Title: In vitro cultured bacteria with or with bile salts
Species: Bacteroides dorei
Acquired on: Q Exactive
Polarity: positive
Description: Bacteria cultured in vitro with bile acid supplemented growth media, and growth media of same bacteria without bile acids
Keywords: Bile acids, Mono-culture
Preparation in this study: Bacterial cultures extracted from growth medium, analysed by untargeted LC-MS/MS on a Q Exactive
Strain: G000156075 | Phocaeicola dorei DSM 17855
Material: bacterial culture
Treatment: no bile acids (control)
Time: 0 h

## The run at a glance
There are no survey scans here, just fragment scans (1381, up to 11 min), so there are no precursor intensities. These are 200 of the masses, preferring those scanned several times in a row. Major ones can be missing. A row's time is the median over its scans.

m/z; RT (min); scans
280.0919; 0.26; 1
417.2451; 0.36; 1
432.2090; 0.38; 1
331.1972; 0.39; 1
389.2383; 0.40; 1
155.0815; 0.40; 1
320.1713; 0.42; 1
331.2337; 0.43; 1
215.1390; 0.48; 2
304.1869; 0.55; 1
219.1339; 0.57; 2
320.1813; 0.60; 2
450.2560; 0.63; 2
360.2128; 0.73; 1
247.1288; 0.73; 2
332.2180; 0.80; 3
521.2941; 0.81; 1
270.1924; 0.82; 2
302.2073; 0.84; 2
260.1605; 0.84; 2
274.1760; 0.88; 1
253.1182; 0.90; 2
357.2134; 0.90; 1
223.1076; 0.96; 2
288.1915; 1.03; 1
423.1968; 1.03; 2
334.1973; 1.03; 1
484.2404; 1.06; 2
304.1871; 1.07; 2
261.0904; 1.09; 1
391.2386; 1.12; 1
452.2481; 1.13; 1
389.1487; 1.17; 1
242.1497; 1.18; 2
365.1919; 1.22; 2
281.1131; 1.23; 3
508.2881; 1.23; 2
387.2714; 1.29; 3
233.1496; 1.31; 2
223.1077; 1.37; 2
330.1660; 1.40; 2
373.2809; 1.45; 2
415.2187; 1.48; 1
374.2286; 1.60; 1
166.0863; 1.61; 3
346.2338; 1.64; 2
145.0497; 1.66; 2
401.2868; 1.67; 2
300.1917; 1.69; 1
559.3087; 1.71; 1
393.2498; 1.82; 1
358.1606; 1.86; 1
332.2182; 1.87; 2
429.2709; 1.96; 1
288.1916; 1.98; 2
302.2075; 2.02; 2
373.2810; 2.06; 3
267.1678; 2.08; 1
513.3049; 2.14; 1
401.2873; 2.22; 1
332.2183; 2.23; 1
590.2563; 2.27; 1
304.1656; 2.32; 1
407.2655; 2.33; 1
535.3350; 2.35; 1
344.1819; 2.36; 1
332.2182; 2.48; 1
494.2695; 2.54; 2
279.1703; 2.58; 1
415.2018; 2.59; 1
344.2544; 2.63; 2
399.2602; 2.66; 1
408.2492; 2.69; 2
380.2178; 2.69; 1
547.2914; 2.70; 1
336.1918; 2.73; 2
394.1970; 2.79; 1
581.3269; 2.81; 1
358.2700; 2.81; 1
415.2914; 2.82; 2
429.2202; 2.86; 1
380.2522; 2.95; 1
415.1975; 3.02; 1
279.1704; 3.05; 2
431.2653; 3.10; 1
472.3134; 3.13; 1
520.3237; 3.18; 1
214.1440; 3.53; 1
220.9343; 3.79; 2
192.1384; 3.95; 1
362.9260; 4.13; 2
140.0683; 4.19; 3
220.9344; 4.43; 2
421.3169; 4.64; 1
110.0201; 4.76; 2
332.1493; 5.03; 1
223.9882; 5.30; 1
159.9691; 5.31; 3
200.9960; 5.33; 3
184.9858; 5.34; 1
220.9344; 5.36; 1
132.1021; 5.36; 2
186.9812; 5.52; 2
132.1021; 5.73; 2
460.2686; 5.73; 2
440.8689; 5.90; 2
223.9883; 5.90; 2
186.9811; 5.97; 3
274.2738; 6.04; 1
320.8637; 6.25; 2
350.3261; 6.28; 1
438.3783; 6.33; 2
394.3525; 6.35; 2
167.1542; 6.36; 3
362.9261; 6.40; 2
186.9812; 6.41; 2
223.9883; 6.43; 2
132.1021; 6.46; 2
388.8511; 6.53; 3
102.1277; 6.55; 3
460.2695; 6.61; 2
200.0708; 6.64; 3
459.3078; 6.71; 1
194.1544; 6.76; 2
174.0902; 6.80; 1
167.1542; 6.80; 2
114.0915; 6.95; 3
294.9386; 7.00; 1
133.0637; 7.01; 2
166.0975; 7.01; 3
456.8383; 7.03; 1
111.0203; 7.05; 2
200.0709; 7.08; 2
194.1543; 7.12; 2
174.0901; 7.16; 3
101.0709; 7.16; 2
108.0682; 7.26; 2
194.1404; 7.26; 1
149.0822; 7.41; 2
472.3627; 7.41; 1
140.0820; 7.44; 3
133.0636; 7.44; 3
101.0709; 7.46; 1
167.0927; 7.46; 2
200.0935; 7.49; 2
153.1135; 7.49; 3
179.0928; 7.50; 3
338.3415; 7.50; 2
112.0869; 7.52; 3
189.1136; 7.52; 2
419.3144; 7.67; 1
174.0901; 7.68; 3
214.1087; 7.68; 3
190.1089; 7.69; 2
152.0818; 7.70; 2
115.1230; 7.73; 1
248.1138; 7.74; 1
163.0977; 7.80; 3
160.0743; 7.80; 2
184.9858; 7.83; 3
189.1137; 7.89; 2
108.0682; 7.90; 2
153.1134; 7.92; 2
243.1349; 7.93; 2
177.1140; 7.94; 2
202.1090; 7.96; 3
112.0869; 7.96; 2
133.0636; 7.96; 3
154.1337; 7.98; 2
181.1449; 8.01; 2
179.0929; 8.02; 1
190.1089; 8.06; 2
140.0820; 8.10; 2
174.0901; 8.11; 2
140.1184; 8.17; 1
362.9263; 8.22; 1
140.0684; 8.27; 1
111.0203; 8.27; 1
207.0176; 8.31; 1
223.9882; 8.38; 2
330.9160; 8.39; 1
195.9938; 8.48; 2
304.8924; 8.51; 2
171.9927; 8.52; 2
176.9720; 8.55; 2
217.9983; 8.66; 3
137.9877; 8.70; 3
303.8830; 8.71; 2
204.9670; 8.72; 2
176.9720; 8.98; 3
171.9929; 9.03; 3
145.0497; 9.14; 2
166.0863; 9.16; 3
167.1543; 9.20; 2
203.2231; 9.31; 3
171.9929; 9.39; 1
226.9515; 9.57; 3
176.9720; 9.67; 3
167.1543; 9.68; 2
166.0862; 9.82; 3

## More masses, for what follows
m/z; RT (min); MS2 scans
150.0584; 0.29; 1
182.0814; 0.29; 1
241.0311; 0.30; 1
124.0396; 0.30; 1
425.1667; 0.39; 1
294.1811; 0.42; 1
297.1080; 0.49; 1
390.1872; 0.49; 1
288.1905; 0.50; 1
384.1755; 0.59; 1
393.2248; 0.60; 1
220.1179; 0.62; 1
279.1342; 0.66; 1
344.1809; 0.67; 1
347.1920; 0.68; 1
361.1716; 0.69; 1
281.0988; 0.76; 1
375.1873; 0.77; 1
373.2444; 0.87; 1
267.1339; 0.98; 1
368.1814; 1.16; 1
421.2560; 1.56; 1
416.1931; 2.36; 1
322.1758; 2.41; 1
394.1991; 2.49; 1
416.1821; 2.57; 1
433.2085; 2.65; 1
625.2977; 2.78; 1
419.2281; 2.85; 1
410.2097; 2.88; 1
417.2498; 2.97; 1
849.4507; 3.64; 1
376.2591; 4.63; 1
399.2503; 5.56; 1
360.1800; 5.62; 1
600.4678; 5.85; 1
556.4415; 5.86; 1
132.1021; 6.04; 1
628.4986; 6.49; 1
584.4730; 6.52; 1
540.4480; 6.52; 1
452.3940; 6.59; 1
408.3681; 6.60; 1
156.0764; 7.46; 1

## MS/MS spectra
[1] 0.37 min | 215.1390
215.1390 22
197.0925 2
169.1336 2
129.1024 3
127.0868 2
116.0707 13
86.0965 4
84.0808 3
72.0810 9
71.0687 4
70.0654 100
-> [M+H]+, C10H18N2O3, CC(C)C(NC(=O)C1CCCN1)C(=O)O, H-Pro-Val-OH [level 2]. Compound class: Organic acids and derivatives / Carboxylic acids and derivatives.
Assigned peaks: 70.0654 C4H8N+ pyrrolinium (proline/pyrrolidine immonium); 72.0810 C4H10N+ valine immonium; 84.0808 C5H10N+; 86.0965 C5H12N+; 116.0707 C5H10NO2+ (piece *NC(C(=O)O)C(C)C); 169.1336 C9H17N2O+ (CH2O2 lost); 215.1390 C10H19N2O3+ (precursor)

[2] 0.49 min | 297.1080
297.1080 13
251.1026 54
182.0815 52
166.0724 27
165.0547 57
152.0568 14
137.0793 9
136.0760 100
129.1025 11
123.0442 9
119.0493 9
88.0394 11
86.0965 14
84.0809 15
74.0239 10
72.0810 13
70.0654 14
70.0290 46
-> Tentatively NC(CC(=O)NC(Cc1ccc(O)cc1)C(=O)O)C(=O)O (C13H16N2O6, [M+H]+). (p = 0.61).
Chance of each structure for C13H16N2O6 [M+H]+: NC(CC(=O)NC(Cc1ccc(O)cc1)C(=O)O)C(=O)O, p=61%; Aspartyltyrosine, NC(CC(=O)O)C(=O)NC(Cc1ccc(O)cc1)C(=O)O, p=9%; something else, p=30%
Assigned peaks: 70.0290 C3H4NO+; 70.0654 C4H8N+; 72.0810 C4H10N+; 74.0239 C2H4NO2+; 84.0809 C5H10N+; 86.0965 C5H12N+; 88.0394 C3H6NO2+; 119.0493 C8H7O+; 123.0442 C7H7O2+; 136.0760 C8H10NO+; 165.0547 C9H9O3+; 182.0815 C9H12NO3+; 251.1026 C12H15N2O4+ (CH2O2 lost); 297.1080 C13H17N2O6+ (precursor)

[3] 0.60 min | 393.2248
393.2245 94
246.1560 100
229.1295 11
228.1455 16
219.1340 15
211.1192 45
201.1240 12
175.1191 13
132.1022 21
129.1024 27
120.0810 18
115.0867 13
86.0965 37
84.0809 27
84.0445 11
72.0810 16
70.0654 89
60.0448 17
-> [M+H]+ of C18H28N6O4; a weak lead is Ala-Arg-Phe, CC(N)C(=O)NC(CCCN=C(N)N)C(=O)NC(Cc1ccccc1)C(=O)O or something close to it. (p = 0.52). Likely class: Polypeptides.
Chance of each structure for C18H28N6O4 [M+H]+: Ala-Arg-Phe, CC(N)C(=O)NC(CCCN=C(N)N)C(=O)NC(Cc1ccccc1)C(=O)O, p=18%; Phe-Ala-Arg, CC(NC(=O)C(N)Cc1ccccc1)C(=O)NC(CCCNC(=N)N)C(=O)O, p=12%; something else, p=70%
Assigned peaks: 60.0448 C2H6NO+; 70.0654 C4H8N+; 72.0810 C4H10N+; 84.0445 C4H6NO+; 84.0809 C5H10N+; 86.0965 C5H12N+; 115.0867 C5H11N2O+; 120.0810 C8H10N+; 132.1022 C6H14NO2+; 175.1191 C6H15N4O2+; 201.1240 C9H17N2O3+; 211.1192 C9H15N4O2+; 219.1340 C9H19N2O4+; 228.1455 C9H18N5O2+; 229.1295 C9H17N4O3+; 246.1560 C9H20N5O3+; 393.2245 C18H29N6O4+ (precursor)

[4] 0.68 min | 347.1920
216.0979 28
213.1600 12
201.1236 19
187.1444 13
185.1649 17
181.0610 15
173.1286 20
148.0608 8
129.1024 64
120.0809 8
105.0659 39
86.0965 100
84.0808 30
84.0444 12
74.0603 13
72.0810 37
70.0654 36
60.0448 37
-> [M+H]+ of C14H26N4O6; a weak lead is Leu-Gln-Ser, CC(C)CC(N)C(=O)NC(CCC(N)=O)C(=O)NC(CO)C(=O)O or something close to it. (p = 0.52).
Assigned peaks: 60.0448 C2H6NO+; 70.0654 C4H8N+; 72.0810 C4H10N+; 74.0603 C3H8NO+; 84.0444 C4H6NO+; 84.0808 C5H10N+; 86.0965 C5H12N+; 105.0659 C3H9N2O2+; 120.0809 C8H10N+; 148.0608 C5H10NO4+; 173.1286 C8H17N2O2+; 181.0610 C8H9N2O3+; 185.1649 C10H21N2O+; 187.1444 C9H19N2O2+; 201.1236 C9H17N2O3+; 213.1600 C11H21N2O2+; 216.0979 C8H14N3O4+

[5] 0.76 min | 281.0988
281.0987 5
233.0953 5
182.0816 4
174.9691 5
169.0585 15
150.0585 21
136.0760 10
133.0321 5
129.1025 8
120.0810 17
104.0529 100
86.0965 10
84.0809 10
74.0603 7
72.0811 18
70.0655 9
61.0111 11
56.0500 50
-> [M+H]+ of C10H20N2O3S2; probably H-met-met-oh, CSCCC(N)C(=O)NC(CCSC)C(=O)O or a near isomer. (p = 0.76). Likely class: Carboxylic acids and derivatives.
Assigned peaks: 56.0500 C3H6N+; 61.0111 C2H5S+; 70.0655 C4H8N+; 72.0811 C4H10N+; 74.0603 C3H8NO+; 84.0809 C5H10N+; 86.0965 C5H12N+; 104.0529 C4H10NS+; 120.0810 C8H10N+; 133.0321 C5H9O2S+; 136.0760 C8H10NO+; 150.0585 C5H12NO2S+; 233.0953 C9H17N2O3S+ (CH4S lost); 281.0987 C10H21N2O3S2+ (precursor)

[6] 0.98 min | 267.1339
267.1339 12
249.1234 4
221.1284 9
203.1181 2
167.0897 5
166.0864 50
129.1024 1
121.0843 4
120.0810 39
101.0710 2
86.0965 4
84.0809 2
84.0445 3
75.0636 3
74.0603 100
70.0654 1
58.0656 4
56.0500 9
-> [M+H]+ of H-Thr-Phe-OH (C13H18N2O4); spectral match. CC(O)C(N)C(=O)NC(Cc1ccccc1)C(=O)O. Class: Carboxylic acids and derivatives.
Assigned peaks: 56.0500 C3H6N+; 58.0656 C3H8N+; 70.0654 C4H8N+; 74.0603 C3H8NO+; 84.0445 C4H6NO+; 84.0809 C5H10N+; 86.0965 C5H12N+; 101.0710 C4H9N2O+; 120.0810 C8H10N+ phenylalanine immonium; 166.0864 C9H12NO2+ (piece *NC(Cc1ccccc1)C(=O)O); 203.1181 C12H15N2O+ (CH2O2 + H2O lost); 221.1284 C12H17N2O2+ (CH2O2 lost); 249.1234 C13H17N2O3+ (H2O lost); 267.1339 C13H19N2O4+ (precursor)

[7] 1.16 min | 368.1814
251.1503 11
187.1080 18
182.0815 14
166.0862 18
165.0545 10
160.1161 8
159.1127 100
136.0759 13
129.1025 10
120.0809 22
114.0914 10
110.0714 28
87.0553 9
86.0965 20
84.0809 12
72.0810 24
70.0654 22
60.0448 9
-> [M+H]+ of C17H25N3O6; a weak lead is Ser-Val-Tyr, CC(C)C(NC(=O)C(N)CO)C(=O)NC(Cc1ccc(O)cc1)C(=O)O or something close to it. (p = 0.52).
Chance of each structure for C17H25N3O6 [M+H]+: Ser-Val-Tyr, CC(C)C(NC(=O)C(N)CO)C(=O)NC(Cc1ccc(O)cc1)C(=O)O, p=28%; Val-Ser-Tyr, CC(C)C(N)C(=O)NC(CO)C(=O)NC(Cc1ccc(O)cc1)C(=O)O, p=5%; something else, p=67%
Assigned peaks: 60.0448 C2H6NO+; 70.0654 C4H8N+; 72.0810 C4H10N+; 84.0809 C5H10N+; 86.0965 C5H12N+; 87.0553 C3H7N2O+; 110.0714 C5H8N3+; 114.0914 C6H12NO+; 120.0809 C8H10N+; 136.0759 C8H10NO+; 159.1127 C7H15N2O2+; 165.0545 C9H9O3+; 166.0862 C9H12NO2+; 182.0815 C9H12NO3+; 187.1080 C8H15N2O3+

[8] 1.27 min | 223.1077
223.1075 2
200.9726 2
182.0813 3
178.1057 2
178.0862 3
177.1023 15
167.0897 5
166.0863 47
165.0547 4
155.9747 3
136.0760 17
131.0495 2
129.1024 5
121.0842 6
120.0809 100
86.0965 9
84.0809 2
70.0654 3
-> Level 2: Glycyl-L-phenylalanine | C11H14N2O3 | [M+H]+ | C(=O)(O)C(Cc1ccccc1)NC(=O)CN. Compound class: Carboxylic acids and derivatives.
Assigned peaks: 120.0809 C8H10N+ phenylalanine immonium; 131.0495 C9H7O+ (C2H8N2O2 lost); 165.0547 C9H9O3+ (C2H6N2 lost); 166.0863 C9H12NO2+ (piece *NC(Cc1ccccc1)C(=O)O); 177.1023 C10H13N2O+ (CH2O2 lost); 223.1075 C11H15N2O3+ (precursor)

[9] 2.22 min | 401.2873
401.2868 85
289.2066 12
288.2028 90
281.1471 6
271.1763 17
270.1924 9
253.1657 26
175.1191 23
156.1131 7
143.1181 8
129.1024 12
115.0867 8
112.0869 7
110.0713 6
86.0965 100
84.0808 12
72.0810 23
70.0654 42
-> [M+H]+ of C18H36N6O4; a weak lead is Ile-Arg-Leu, CCC(C)C(N)C(=O)NC(CCCN=C(N)N)C(=O)NC(CC(C)C)C(=O)O or something close to it. (p = 0.52). Likely class: Polypeptides.
Assigned peaks: 70.0654 C4H8N+; 72.0810 C4H10N+; 84.0808 C5H10N+; 86.0965 C5H12N+; 110.0713 C5H8N3+; 112.0869 C5H10N3+; 115.0867 C5H11N2O+; 143.1181 C7H15N2O+; 156.1131 C7H14N3O+; 175.1191 C6H15N4O2+; 253.1657 C12H21N4O2+; 270.1924 C12H24N5O2+; 271.1763 C12H23N4O3+; 288.2028 C12H26N5O3+; 401.2868 C18H37N6O4+ (precursor)

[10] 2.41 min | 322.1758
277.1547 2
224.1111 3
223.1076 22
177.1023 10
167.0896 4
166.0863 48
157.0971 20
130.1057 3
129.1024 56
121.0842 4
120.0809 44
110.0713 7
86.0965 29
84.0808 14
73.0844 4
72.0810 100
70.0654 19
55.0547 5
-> [M+H]+ of C16H23N3O4; a weak lead is Val-Gly-Phe, CC(C)C(N)C(=O)NCC(=O)NC(Cc1ccccc1)C(=O)O or something close to it. (p = 0.66).
Assigned peaks: 55.0547 C4H7+; 70.0654 C4H8N+; 72.0810 C4H10N+; 84.0808 C5H10N+; 86.0965 C5H12N+; 110.0713 C5H8N3+; 120.0809 C8H10N+; 157.0971 C7H13N2O2+; 166.0863 C9H12NO2+; 177.1023 C10H13N2O+; 223.1076 C11H15N2O3+ (C5H9NO lost)

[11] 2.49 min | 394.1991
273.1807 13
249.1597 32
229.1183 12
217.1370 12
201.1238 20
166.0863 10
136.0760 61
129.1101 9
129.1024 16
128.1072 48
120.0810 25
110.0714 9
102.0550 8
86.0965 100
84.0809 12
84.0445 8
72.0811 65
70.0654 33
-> [M+H]+ of C19H27N3O6; a weak lead is Glu-Val-Phe, CC(C)C(NC(=O)C(N)CCC(=O)O)C(=O)NC(Cc1ccccc1)C(=O)O or something close to it. (p = 0.52).
Assigned peaks: 70.0654 C4H8N+; 72.0811 C4H10N+; 84.0445 C4H6NO+; 84.0809 C5H10N+; 86.0965 C5H12N+; 102.0550 C4H8NO2+; 110.0714 C5H8N3+; 120.0810 C8H10N+; 128.1072 C7H14NO+; 136.0760 C8H10NO+; 166.0863 C9H12NO2+; 201.1238 C9H17N2O3+; 229.1183 C10H17N2O4+; 249.1597 C14H21N2O2+; 273.1807 C13H25N2O4+

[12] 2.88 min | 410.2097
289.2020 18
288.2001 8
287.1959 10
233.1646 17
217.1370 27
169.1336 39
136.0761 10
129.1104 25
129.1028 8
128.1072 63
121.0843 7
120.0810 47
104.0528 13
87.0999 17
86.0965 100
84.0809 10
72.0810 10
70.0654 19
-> [M+H]+ of C20H31N3O4S; a weak lead is Leu-Met-Phe, CSCCC(NC(=O)C(N)CC(C)C)C(=O)NC(Cc1ccccc1)C(=O)O or something close to it. (p = 0.52). Likely class: Polypeptides.
Assigned peaks: 70.0654 C4H8N+; 72.0810 C4H10N+; 84.0809 C5H10N+; 86.0965 C5H12N+; 104.0528 C4H10NS+; 120.0810 C8H10N+; 128.1072 C7H14NO+; 136.0761 C8H10NO+; 169.1336 C9H17N2O+; 217.1370 C10H21N2OS+; 233.1646 C14H21N2O+; 287.1959 C14H27N2O4+

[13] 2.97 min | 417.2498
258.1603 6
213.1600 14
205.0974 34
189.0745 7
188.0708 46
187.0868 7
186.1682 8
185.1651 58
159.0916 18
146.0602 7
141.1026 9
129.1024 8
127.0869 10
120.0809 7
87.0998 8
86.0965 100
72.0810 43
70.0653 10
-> [M+H]+ of C22H32N4O4; a weak lead is CC(C)CC(NC(=O)C(N)C(C)C)C(=O)NC(Cc1c[nH]c2ccccc12)C(=O)O or something close to it. (p = 0.52). Likely class: Polypeptides.
Chance of each structure for C22H32N4O4 [M+H]+: CC(C)CC(NC(=O)C(N)C(C)C)C(=O)NC(Cc1c[nH]c2ccccc12)C(=O)O, p=14%; CCC(C)C(NC(=O)C(N)C(C)C)C(=O)NC(Cc1c[nH]c2ccccc12)C(=O)O, p=5%; something else, p=81%
Assigned peaks: 70.0653 C4H8N+; 72.0810 C4H10N+; 86.0965 C5H12N+; 120.0809 C8H10N+; 127.0869 C6H11N2O+; 141.1026 C7H13N2O+; 146.0602 C9H8NO+; 159.0916 C10H11N2+; 185.1651 C10H21N2O+; 187.0868 C11H11N2O+; 188.0708 C11H10NO2+; 205.0974 C11H13N2O2+; 213.1600 C11H21N2O2+; 258.1603 C15H20N3O+

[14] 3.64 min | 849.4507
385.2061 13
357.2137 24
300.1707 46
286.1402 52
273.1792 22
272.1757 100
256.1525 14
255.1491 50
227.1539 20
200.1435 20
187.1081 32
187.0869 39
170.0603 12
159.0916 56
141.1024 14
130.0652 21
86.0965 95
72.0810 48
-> [M+H]+ of C43H60N8O10; a weak lead is CCC(C)C(NC(=O)C(N)Cc1c[nH]c2ccccc12)C(=O)NC(CC(C)C)C(=O)NCC(=O)NC(CC(=O)O)C(=O)NC(C(=O)NC(Cc1ccccc1)C(=O)O)C(C)C or something close to it. (p = 0.52). Likely class: Polypeptides.
Assigned peaks: 72.0810 C4H10N+; 86.0965 C5H12N+; 130.0652 C9H8N+; 141.1024 C7H13N2O+; 159.0916 C10H11N2+; 170.0603 C11H8NO+; 187.0869 C11H11N2O+; 187.1081 C8H15N2O3+; 200.1435 C14H18N+; 227.1539 C15H19N2+; 255.1491 C16H19N2O+; 272.1757 C16H22N3O+; 286.1402 C12H20N3O5+; 300.1707 C17H22N3O2+; 357.2137 C16H29N4O5+

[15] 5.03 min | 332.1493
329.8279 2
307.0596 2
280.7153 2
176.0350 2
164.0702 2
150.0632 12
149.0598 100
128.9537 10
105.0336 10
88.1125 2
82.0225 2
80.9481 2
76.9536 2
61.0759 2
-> Diethylene glycol dibenzoate, O=C(OCCOCCOC(=O)c1ccccc1)c1ccccc1; C18H18O5, [M+NH4]+. No standard was run. (p = 0.96). Likely class: Benzene and substituted derivatives.
Chance of each structure for C18H18O5 [M+NH4]+: Diethylene glycol dibenzoate, O=C(OCCOCCOC(=O)c1ccccc1)c1ccccc1, p=96%; something else, p=4%
Assigned peaks: 105.0336 C7H5O+ benzoyl; 149.0598 C9H9O2+ (piece *CCOC(=O)c1ccccc1)

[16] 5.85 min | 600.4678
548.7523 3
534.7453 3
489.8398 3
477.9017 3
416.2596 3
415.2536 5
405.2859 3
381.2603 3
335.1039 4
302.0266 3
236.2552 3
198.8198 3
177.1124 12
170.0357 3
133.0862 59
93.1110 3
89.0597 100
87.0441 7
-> [M+NH4]+ of C30H62O10; probably Polidocanol, CCCCCCCCCCCCOCCOCCOCCOCCOCCOCCOCCOCCOCCO or a near isomer. (p = 0.85). Likely class: Organooxygen compounds.
Assigned peaks: 87.0441 C4H7O2+; 89.0597 C4H9O2+; 133.0862 C6H13O3+; 177.1124 C8H17O4+; 415.2536 C18H39O10+

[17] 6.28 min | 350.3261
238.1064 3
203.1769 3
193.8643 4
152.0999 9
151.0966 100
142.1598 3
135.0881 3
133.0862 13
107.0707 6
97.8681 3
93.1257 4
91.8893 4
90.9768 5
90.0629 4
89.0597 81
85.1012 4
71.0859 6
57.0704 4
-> [M+NH4]+ of C19H40O4; a weak lead is 2-[2-(2-tridecoxyethoxy)ethoxy]ethanol, CCCCCCCCCCCCCOCCOCCOCCO or something close to it. (p = 0.50). Likely class: Organooxygen compounds.
Assigned peaks: 71.0859 C5H11+; 85.1012 C6H13+; 107.0707 C4H11O3+; 151.0966 C6H15O4+

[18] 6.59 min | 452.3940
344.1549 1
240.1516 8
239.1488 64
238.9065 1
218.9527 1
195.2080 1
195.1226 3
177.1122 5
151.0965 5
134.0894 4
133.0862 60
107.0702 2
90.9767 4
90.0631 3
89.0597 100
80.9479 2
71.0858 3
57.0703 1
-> [M+NH4]+ of C24H50O6; probably CCCCCCCCCCCCCCOCCOCCOCCOCCOCCO or a near isomer. (p = 0.74). Likely class: Organooxygen compounds.
Assigned peaks: 151.0965 C6H15O4+; 239.1488 C10H23O6+

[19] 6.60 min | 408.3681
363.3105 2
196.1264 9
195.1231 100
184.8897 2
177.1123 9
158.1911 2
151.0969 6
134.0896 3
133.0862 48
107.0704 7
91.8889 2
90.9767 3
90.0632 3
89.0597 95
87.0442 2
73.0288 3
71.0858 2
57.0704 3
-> [M+NH4]+ of C22H46O5; a weak lead is 2-[2-[2-(2-tetradecoxyethoxy)ethoxy]ethoxy]ethanol, CCCCCCCCCCCCCCOCCOCCOCCOCCO or something close to it. (p = 0.63).
Assigned peaks: 107.0704 C4H11O3+; 151.0969 C6H15O4+; 195.1231 C8H19O5+

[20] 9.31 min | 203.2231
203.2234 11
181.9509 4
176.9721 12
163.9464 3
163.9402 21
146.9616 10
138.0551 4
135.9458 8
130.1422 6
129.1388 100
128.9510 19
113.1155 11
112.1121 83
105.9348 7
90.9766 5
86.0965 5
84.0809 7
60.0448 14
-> Likely Spermine, NCCCNCCCCNCCCN (C10H26N4, [M+H]+). Much of the strong signal is not assigned to this ion.

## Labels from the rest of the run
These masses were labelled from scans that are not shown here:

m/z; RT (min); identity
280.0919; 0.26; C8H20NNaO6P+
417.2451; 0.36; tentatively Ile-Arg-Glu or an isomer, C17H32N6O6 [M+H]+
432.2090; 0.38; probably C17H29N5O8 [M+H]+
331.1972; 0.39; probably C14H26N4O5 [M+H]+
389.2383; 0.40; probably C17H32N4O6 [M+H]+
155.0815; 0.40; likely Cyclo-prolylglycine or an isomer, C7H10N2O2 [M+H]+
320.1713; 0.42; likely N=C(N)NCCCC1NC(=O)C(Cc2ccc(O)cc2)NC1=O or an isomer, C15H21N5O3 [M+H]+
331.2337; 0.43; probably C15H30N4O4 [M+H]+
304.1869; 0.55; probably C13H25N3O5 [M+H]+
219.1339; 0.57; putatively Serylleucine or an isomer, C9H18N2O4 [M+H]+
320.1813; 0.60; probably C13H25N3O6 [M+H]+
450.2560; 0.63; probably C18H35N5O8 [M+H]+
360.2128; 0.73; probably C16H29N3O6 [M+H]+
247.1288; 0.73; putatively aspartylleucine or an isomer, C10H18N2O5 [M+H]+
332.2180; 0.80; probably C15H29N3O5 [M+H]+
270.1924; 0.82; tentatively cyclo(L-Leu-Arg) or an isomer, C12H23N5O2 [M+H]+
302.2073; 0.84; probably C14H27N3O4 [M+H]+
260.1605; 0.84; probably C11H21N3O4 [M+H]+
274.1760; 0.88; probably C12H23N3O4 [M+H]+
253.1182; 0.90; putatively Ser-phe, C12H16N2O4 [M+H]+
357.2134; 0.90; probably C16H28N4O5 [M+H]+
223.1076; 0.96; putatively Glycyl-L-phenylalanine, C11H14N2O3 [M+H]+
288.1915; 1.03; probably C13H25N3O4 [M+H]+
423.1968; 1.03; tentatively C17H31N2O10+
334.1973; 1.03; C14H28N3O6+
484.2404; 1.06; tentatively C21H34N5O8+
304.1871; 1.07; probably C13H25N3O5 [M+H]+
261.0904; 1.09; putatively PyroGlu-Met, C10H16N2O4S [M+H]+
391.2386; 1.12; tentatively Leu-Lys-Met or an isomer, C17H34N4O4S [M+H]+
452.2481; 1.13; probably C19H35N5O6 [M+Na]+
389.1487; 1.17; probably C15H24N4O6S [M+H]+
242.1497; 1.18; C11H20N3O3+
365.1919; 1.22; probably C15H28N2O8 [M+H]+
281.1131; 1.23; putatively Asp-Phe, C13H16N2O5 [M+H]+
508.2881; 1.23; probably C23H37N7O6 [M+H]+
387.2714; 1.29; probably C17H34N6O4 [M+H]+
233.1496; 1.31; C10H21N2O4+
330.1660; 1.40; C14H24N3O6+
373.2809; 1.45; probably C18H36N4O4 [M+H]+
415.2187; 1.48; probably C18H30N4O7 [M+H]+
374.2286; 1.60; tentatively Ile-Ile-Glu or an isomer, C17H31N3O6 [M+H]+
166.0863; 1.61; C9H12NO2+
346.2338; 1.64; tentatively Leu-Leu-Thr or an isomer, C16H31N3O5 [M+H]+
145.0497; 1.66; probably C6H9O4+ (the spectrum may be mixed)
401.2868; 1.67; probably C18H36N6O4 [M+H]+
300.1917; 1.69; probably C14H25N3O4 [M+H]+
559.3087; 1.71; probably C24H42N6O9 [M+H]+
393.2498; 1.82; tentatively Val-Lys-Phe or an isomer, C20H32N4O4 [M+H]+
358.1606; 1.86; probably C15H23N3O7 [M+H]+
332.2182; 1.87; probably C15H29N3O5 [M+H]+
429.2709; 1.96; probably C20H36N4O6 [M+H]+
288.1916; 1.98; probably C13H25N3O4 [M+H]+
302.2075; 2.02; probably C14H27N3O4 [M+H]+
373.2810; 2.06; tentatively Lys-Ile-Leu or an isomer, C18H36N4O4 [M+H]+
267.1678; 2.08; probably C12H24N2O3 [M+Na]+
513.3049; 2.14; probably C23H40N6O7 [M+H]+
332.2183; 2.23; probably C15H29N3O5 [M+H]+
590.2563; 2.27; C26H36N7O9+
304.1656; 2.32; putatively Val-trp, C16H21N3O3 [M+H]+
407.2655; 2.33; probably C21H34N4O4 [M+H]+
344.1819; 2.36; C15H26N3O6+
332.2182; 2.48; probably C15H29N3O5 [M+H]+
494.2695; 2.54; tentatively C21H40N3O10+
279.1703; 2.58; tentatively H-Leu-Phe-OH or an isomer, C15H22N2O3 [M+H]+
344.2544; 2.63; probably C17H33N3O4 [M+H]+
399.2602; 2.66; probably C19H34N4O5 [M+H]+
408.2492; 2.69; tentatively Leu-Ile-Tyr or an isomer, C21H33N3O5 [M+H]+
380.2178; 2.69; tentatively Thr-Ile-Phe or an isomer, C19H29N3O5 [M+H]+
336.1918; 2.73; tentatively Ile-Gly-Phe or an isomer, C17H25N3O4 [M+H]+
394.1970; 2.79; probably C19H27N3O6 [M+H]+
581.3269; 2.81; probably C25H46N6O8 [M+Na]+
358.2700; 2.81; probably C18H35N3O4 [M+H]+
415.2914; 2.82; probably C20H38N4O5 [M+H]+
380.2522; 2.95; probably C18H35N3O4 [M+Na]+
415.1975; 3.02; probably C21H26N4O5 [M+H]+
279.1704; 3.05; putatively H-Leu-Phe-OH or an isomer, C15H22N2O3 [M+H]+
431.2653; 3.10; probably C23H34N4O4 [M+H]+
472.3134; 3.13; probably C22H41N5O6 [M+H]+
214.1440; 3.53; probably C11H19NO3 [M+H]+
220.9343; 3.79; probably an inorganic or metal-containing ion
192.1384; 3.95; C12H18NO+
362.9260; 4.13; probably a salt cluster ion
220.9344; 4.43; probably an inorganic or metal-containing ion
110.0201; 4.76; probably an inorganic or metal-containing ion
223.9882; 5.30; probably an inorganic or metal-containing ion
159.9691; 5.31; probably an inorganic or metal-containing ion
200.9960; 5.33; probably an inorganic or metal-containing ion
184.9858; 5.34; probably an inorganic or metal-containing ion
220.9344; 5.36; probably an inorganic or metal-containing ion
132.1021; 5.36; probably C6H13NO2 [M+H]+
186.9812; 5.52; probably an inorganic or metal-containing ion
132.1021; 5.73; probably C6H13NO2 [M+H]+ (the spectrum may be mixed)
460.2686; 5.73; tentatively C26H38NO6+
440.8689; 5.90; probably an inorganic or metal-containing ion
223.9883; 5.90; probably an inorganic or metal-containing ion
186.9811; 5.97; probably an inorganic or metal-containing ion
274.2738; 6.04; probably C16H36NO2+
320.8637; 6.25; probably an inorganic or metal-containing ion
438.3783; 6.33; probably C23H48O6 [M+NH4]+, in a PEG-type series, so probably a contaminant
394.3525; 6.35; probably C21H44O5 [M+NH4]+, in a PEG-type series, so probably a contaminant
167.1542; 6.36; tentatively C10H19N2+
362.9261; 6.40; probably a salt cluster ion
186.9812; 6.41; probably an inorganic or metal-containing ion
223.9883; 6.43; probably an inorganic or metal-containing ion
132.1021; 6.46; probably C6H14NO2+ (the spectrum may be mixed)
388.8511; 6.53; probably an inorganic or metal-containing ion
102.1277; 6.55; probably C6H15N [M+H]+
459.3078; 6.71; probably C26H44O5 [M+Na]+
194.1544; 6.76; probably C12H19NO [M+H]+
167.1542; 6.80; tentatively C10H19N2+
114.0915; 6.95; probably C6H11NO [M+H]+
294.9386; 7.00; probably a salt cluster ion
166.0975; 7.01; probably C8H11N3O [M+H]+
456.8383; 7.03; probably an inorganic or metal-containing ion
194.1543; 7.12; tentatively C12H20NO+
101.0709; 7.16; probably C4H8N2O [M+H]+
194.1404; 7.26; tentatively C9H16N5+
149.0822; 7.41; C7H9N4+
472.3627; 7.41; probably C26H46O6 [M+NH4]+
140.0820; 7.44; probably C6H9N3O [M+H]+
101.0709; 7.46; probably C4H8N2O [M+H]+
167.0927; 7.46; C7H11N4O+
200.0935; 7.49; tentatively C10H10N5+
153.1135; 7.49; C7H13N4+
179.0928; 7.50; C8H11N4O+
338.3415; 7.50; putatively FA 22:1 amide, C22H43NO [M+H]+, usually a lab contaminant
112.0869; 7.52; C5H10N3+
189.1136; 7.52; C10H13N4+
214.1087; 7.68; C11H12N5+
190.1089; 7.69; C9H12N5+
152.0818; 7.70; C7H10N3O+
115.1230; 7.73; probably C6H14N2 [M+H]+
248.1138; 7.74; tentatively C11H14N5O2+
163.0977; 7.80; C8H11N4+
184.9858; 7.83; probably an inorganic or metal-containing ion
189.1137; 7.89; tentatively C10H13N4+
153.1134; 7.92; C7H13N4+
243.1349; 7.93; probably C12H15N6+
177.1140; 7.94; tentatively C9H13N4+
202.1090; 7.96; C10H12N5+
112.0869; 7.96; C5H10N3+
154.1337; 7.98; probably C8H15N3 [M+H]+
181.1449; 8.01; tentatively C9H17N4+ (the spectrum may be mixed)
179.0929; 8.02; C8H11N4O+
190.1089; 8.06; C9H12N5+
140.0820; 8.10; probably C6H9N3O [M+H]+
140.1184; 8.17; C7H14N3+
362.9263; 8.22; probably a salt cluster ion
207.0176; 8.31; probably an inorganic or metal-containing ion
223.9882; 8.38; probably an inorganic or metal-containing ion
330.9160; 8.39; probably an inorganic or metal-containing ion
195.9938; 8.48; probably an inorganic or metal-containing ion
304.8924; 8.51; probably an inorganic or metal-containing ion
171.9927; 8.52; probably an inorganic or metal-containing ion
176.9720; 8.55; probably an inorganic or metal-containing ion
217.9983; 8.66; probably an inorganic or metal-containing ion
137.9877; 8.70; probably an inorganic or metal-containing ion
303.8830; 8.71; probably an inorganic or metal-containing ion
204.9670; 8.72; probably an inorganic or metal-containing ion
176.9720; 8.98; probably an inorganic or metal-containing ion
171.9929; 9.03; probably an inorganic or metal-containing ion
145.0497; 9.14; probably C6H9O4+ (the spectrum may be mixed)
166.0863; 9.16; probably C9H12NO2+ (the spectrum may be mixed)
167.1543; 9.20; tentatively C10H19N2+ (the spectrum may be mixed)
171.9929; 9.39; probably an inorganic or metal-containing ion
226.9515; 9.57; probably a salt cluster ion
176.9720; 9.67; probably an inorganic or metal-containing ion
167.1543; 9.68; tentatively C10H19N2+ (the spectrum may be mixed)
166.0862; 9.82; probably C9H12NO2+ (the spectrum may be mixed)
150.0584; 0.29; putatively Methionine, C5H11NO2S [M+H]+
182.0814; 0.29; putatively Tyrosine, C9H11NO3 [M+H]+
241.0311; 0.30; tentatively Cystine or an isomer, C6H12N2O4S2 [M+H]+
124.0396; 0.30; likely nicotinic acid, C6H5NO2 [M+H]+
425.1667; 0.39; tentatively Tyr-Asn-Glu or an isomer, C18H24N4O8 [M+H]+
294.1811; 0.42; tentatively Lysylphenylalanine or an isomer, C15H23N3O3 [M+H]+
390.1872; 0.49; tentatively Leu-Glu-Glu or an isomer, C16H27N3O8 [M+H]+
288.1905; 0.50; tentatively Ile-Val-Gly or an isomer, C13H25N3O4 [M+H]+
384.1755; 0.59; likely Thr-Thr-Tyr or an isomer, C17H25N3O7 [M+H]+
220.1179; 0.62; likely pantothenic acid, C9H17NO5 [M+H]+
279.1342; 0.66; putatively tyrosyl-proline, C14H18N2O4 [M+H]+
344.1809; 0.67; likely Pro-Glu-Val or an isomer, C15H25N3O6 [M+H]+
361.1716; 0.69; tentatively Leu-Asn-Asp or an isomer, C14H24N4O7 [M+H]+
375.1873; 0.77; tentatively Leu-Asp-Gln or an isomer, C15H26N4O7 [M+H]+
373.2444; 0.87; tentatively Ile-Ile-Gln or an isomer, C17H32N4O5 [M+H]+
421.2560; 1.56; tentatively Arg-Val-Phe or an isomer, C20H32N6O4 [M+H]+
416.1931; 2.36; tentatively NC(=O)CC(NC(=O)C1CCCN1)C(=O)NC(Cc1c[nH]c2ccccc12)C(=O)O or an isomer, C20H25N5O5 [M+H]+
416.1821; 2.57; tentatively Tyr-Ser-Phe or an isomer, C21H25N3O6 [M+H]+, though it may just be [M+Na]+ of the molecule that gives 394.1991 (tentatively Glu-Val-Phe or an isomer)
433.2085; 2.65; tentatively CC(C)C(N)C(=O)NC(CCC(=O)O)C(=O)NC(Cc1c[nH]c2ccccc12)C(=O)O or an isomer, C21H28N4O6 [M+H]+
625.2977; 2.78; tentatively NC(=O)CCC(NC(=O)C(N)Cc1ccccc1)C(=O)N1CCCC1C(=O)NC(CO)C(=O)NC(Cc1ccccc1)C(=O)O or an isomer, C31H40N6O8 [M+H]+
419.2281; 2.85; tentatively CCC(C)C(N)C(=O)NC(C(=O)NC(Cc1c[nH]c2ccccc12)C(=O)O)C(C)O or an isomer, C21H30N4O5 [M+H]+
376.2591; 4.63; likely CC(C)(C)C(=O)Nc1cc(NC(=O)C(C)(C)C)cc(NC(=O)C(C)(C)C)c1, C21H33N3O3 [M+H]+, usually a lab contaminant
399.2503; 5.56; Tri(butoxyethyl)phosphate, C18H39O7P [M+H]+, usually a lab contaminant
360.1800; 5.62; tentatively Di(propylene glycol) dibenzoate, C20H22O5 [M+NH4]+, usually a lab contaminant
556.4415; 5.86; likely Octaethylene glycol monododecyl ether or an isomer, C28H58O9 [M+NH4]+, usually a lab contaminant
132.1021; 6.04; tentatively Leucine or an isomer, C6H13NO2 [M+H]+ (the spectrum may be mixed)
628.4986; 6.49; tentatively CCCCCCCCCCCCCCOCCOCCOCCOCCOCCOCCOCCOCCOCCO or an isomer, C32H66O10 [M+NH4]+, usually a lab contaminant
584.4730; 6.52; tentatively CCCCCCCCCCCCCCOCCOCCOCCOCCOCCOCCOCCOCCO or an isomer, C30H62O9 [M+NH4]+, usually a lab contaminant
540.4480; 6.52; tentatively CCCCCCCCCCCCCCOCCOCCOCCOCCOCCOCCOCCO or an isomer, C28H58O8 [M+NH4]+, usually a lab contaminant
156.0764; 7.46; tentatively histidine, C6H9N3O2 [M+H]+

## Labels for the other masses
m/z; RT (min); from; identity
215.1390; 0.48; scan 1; putatively H-Pro-Val-OH, C10H18N2O3 [M+H]+
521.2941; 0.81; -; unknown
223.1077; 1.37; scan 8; putatively Glycyl-L-phenylalanine, C11H14N2O3 [M+H]+
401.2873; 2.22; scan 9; tentatively Ile-Arg-Leu or an isomer, C18H36N6O4 [M+H]+
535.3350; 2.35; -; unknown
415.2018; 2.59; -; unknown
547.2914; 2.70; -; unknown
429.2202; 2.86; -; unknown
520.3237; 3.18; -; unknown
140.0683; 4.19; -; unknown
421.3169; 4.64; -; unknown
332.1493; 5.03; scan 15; Diethylene glycol dibenzoate, C18H18O5 [M+NH4]+, usually a lab contaminant
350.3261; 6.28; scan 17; tentatively 2-[2-(2-tridecoxyethoxy)ethoxy]ethanol or an isomer, C19H40O4 [M+NH4]+, usually a lab contaminant
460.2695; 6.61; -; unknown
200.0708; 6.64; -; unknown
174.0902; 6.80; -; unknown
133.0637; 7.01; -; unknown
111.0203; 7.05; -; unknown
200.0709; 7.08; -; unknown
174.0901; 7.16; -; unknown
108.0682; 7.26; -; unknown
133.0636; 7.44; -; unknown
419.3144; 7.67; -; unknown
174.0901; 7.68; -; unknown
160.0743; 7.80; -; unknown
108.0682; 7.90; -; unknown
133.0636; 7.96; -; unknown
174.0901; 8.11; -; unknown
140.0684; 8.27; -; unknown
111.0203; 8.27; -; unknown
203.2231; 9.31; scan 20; likely Spermine, C10H26N4 [M+H]+ (the spectrum may be mixed)
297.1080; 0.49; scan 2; tentatively NC(CC(=O)NC(Cc1ccc(O)cc1)C(=O)O)C(=O)O, C13H16N2O6 [M+H]+
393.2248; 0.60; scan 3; tentatively Ala-Arg-Phe or an isomer, C18H28N6O4 [M+H]+
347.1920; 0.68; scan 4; tentatively Leu-Gln-Ser or an isomer, C14H26N4O6 [M+H]+
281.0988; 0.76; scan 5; likely H-met-met-oh or an isomer, C10H20N2O3S2 [M+H]+
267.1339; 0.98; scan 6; putatively H-Thr-Phe-OH, C13H18N2O4 [M+H]+
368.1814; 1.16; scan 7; tentatively Ser-Val-Tyr or an isomer, C17H25N3O6 [M+H]+
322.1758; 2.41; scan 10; tentatively Val-Gly-Phe or an isomer, C16H23N3O4 [M+H]+
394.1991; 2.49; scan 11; tentatively Glu-Val-Phe or an isomer, C19H27N3O6 [M+H]+
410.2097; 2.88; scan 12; tentatively Leu-Met-Phe or an isomer, C20H31N3O4S [M+H]+
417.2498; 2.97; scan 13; tentatively CC(C)CC(NC(=O)C(N)C(C)C)C(=O)NC(Cc1c[nH]c2ccccc12)C(=O)O or an isomer, C22H32N4O4 [M+H]+
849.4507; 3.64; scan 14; tentatively CCC(C)C(NC(=O)C(N)Cc1c[nH]c2ccccc12)C(=O)NC(CC(C)C)C(=O)NCC(=O)NC(CC(=O)O)C(=O)NC(C(=O)NC(Cc1ccccc1)C(=O)O)C(C)C or an isomer, C43H60N8O10 [M+H]+
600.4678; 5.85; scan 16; likely Polidocanol or an isomer, C30H62O10 [M+NH4]+, usually a lab contaminant
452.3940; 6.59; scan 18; likely CCCCCCCCCCCCCCOCCOCCOCCOCCOCCO or an isomer, C24H50O6 [M+NH4]+, usually a lab contaminant
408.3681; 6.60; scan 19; tentatively 2-[2-[2-(2-tetradecoxyethoxy)ethoxy]ethoxy]ethanol or an isomer, C22H46O5 [M+NH4]+, usually a lab contaminant

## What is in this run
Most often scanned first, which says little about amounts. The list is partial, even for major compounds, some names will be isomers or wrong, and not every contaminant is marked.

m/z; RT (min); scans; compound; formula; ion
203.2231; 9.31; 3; likely Spermine (the spectrum may be mixed); C10H26N4; [M+H]+
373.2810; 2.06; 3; tentatively Lys-Ile-Leu or an isomer; C18H36N4O4; [M+H]+
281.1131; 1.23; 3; putatively Asp-Phe; C13H16N2O5; [M+H]+
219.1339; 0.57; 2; putatively Serylleucine or an isomer; C9H18N2O4; [M+H]+
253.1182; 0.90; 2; putatively Ser-phe; C12H16N2O4; [M+H]+
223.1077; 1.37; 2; putatively Glycyl-L-phenylalanine; C11H14N2O3; [M+H]+
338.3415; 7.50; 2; putatively FA 22:1 amide, usually a lab contaminant; C22H43NO; [M+H]+
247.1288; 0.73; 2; putatively aspartylleucine or an isomer; C10H18N2O5; [M+H]+
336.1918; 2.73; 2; tentatively Ile-Gly-Phe or an isomer; C17H25N3O4; [M+H]+
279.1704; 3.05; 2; putatively H-Leu-Phe-OH or an isomer; C15H22N2O3; [M+H]+
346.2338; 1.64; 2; tentatively Leu-Leu-Thr or an isomer; C16H31N3O5; [M+H]+
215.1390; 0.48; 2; putatively H-Pro-Val-OH; C10H18N2O3; [M+H]+
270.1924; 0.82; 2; tentatively cyclo(L-Leu-Arg) or an isomer; C12H23N5O2; [M+H]+
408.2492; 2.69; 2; tentatively Leu-Ile-Tyr or an isomer; C21H33N3O5; [M+H]+
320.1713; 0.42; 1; likely N=C(N)NCCCC1NC(=O)C(Cc2ccc(O)cc2)NC1=O or an isomer; C15H21N5O3; [M+H]+
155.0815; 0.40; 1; likely Cyclo-prolylglycine or an isomer; C7H10N2O2; [M+H]+
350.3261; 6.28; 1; tentatively 2-[2-(2-tridecoxyethoxy)ethoxy]ethanol or an isomer, usually a lab contaminant; C19H40O4; [M+NH4]+
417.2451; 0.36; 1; tentatively Ile-Arg-Glu or an isomer; C17H32N6O6; [M+H]+
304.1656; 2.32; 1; putatively Val-trp; C16H21N3O3; [M+H]+
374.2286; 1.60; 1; tentatively Ile-Ile-Glu or an isomer; C17H31N3O6; [M+H]+
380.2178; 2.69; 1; tentatively Thr-Ile-Phe or an isomer; C19H29N3O5; [M+H]+
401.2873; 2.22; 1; tentatively Ile-Arg-Leu or an isomer; C18H36N6O4; [M+H]+
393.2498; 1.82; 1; tentatively Val-Lys-Phe or an isomer; C20H32N4O4; [M+H]+
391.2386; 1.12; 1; tentatively Leu-Lys-Met or an isomer; C17H34N4O4S; [M+H]+
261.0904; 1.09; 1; putatively PyroGlu-Met; C10H16N2O4S; [M+H]+
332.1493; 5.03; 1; Diethylene glycol dibenzoate, usually a lab contaminant; C18H18O5; [M+NH4]+
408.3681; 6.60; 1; tentatively 2-[2-[2-(2-tetradecoxyethoxy)ethoxy]ethoxy]ethanol or an isomer, usually a lab contaminant; C22H46O5; [M+NH4]+
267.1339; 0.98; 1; putatively H-Thr-Phe-OH; C13H18N2O4; [M+H]+
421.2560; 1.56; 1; tentatively Arg-Val-Phe or an isomer; C20H32N6O4; [M+H]+
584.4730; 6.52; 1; tentatively CCCCCCCCCCCCCCOCCOCCOCCOCCOCCOCCOCCOCCO or an isomer, usually a lab contaminant; C30H62O9; [M+NH4]+
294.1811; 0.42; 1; tentatively Lysylphenylalanine or an isomer; C15H23N3O3; [M+H]+
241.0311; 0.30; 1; tentatively Cystine or an isomer; C6H12N2O4S2; [M+H]+
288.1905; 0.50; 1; tentatively Ile-Val-Gly or an isomer; C13H25N3O4; [M+H]+
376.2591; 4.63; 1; likely CC(C)(C)C(=O)Nc1cc(NC(=O)C(C)(C)C)cc(NC(=O)C(C)(C)C)c1, usually a lab contaminant; C21H33N3O3; [M+H]+
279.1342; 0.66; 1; putatively tyrosyl-proline; C14H18N2O4; [M+H]+
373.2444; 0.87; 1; tentatively Ile-Ile-Gln or an isomer; C17H32N4O5; [M+H]+
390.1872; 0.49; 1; tentatively Leu-Glu-Glu or an isomer; C16H27N3O8; [M+H]+
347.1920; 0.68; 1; tentatively Leu-Gln-Ser or an isomer; C14H26N4O6; [M+H]+
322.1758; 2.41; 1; tentatively Val-Gly-Phe or an isomer; C16H23N3O4; [M+H]+
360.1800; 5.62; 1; tentatively Di(propylene glycol) dibenzoate, usually a lab contaminant; C20H22O5; [M+NH4]+
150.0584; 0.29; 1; putatively Methionine; C5H11NO2S; [M+H]+
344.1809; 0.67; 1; likely Pro-Glu-Val or an isomer; C15H25N3O6; [M+H]+
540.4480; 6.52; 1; tentatively CCCCCCCCCCCCCCOCCOCCOCCOCCOCCOCCOCCO or an isomer, usually a lab contaminant; C28H58O8; [M+NH4]+
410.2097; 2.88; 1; tentatively Leu-Met-Phe or an isomer; C20H31N3O4S; [M+H]+
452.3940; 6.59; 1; likely CCCCCCCCCCCCCCOCCOCCOCCOCCOCCO or an isomer, usually a lab contaminant; C24H50O6; [M+NH4]+
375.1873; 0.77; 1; tentatively Leu-Asp-Gln or an isomer; C15H26N4O7; [M+H]+
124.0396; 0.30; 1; likely nicotinic acid; C6H5NO2; [M+H]+
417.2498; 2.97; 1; tentatively CC(C)CC(NC(=O)C(N)C(C)C)C(=O)NC(Cc1c[nH]c2ccccc12)C(=O)O or an isomer; C22H32N4O4; [M+H]+
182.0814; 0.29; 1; putatively Tyrosine; C9H11NO3; [M+H]+
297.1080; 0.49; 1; tentatively NC(CC(=O)NC(Cc1ccc(O)cc1)C(=O)O)C(=O)O; C13H16N2O6; [M+H]+
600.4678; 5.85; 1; likely Polidocanol or an isomer, usually a lab contaminant; C30H62O10; [M+NH4]+
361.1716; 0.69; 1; tentatively Leu-Asn-Asp or an isomer; C14H24N4O7; [M+H]+
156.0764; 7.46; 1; tentatively histidine; C6H9N3O2; [M+H]+
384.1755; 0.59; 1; likely Thr-Thr-Tyr or an isomer; C17H25N3O7; [M+H]+
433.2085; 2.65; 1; tentatively CC(C)C(N)C(=O)NC(CCC(=O)O)C(=O)NC(Cc1c[nH]c2ccccc12)C(=O)O or an isomer; C21H28N4O6; [M+H]+
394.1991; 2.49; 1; tentatively Glu-Val-Phe or an isomer; C19H27N3O6; [M+H]+
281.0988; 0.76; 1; likely H-met-met-oh or an isomer; C10H20N2O3S2; [M+H]+
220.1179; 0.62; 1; likely pantothenic acid; C9H17NO5; [M+H]+
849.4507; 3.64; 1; tentatively CCC(C)C(NC(=O)C(N)Cc1c[nH]c2ccccc12)C(=O)NC(CC(C)C)C(=O)NCC(=O)NC(CC(=O)O)C(=O)NC(C(=O)NC(Cc1ccccc1)C(=O)O)C(C)C or an isomer; C43H60N8O10; [M+H]+
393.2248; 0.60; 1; tentatively Ala-Arg-Phe or an isomer; C18H28N6O4; [M+H]+
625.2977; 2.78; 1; tentatively NC(=O)CCC(NC(=O)C(N)Cc1ccccc1)C(=O)N1CCCC1C(=O)NC(CO)C(=O)NC(Cc1ccccc1)C(=O)O or an isomer; C31H40N6O8; [M+H]+
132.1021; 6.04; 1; tentatively Leucine or an isomer (the spectrum may be mixed); C6H13NO2; [M+H]+
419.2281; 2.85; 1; tentatively CCC(C)C(N)C(=O)NC(C(=O)NC(Cc1c[nH]c2ccccc12)C(=O)O)C(C)O or an isomer; C21H30N4O5; [M+H]+
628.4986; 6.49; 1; tentatively CCCCCCCCCCCCCCOCCOCCOCCOCCOCCOCCOCCOCCOCCO or an isomer, usually a lab contaminant; C32H66O10; [M+NH4]+
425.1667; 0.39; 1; tentatively Tyr-Asn-Glu or an isomer; C18H24N4O8; [M+H]+
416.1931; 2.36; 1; tentatively NC(=O)CC(NC(=O)C1CCCN1)C(=O)NC(Cc1c[nH]c2ccccc12)C(=O)O or an isomer; C20H25N5O5; [M+H]+
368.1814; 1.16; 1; tentatively Ser-Val-Tyr or an isomer; C17H25N3O6; [M+H]+
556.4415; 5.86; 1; likely Octaethylene glycol monododecyl ether or an isomer, usually a lab contaminant; C28H58O9; [M+NH4]+
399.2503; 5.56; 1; Tri(butoxyethyl)phosphate, usually a lab contaminant; C18H39O7P; [M+H]+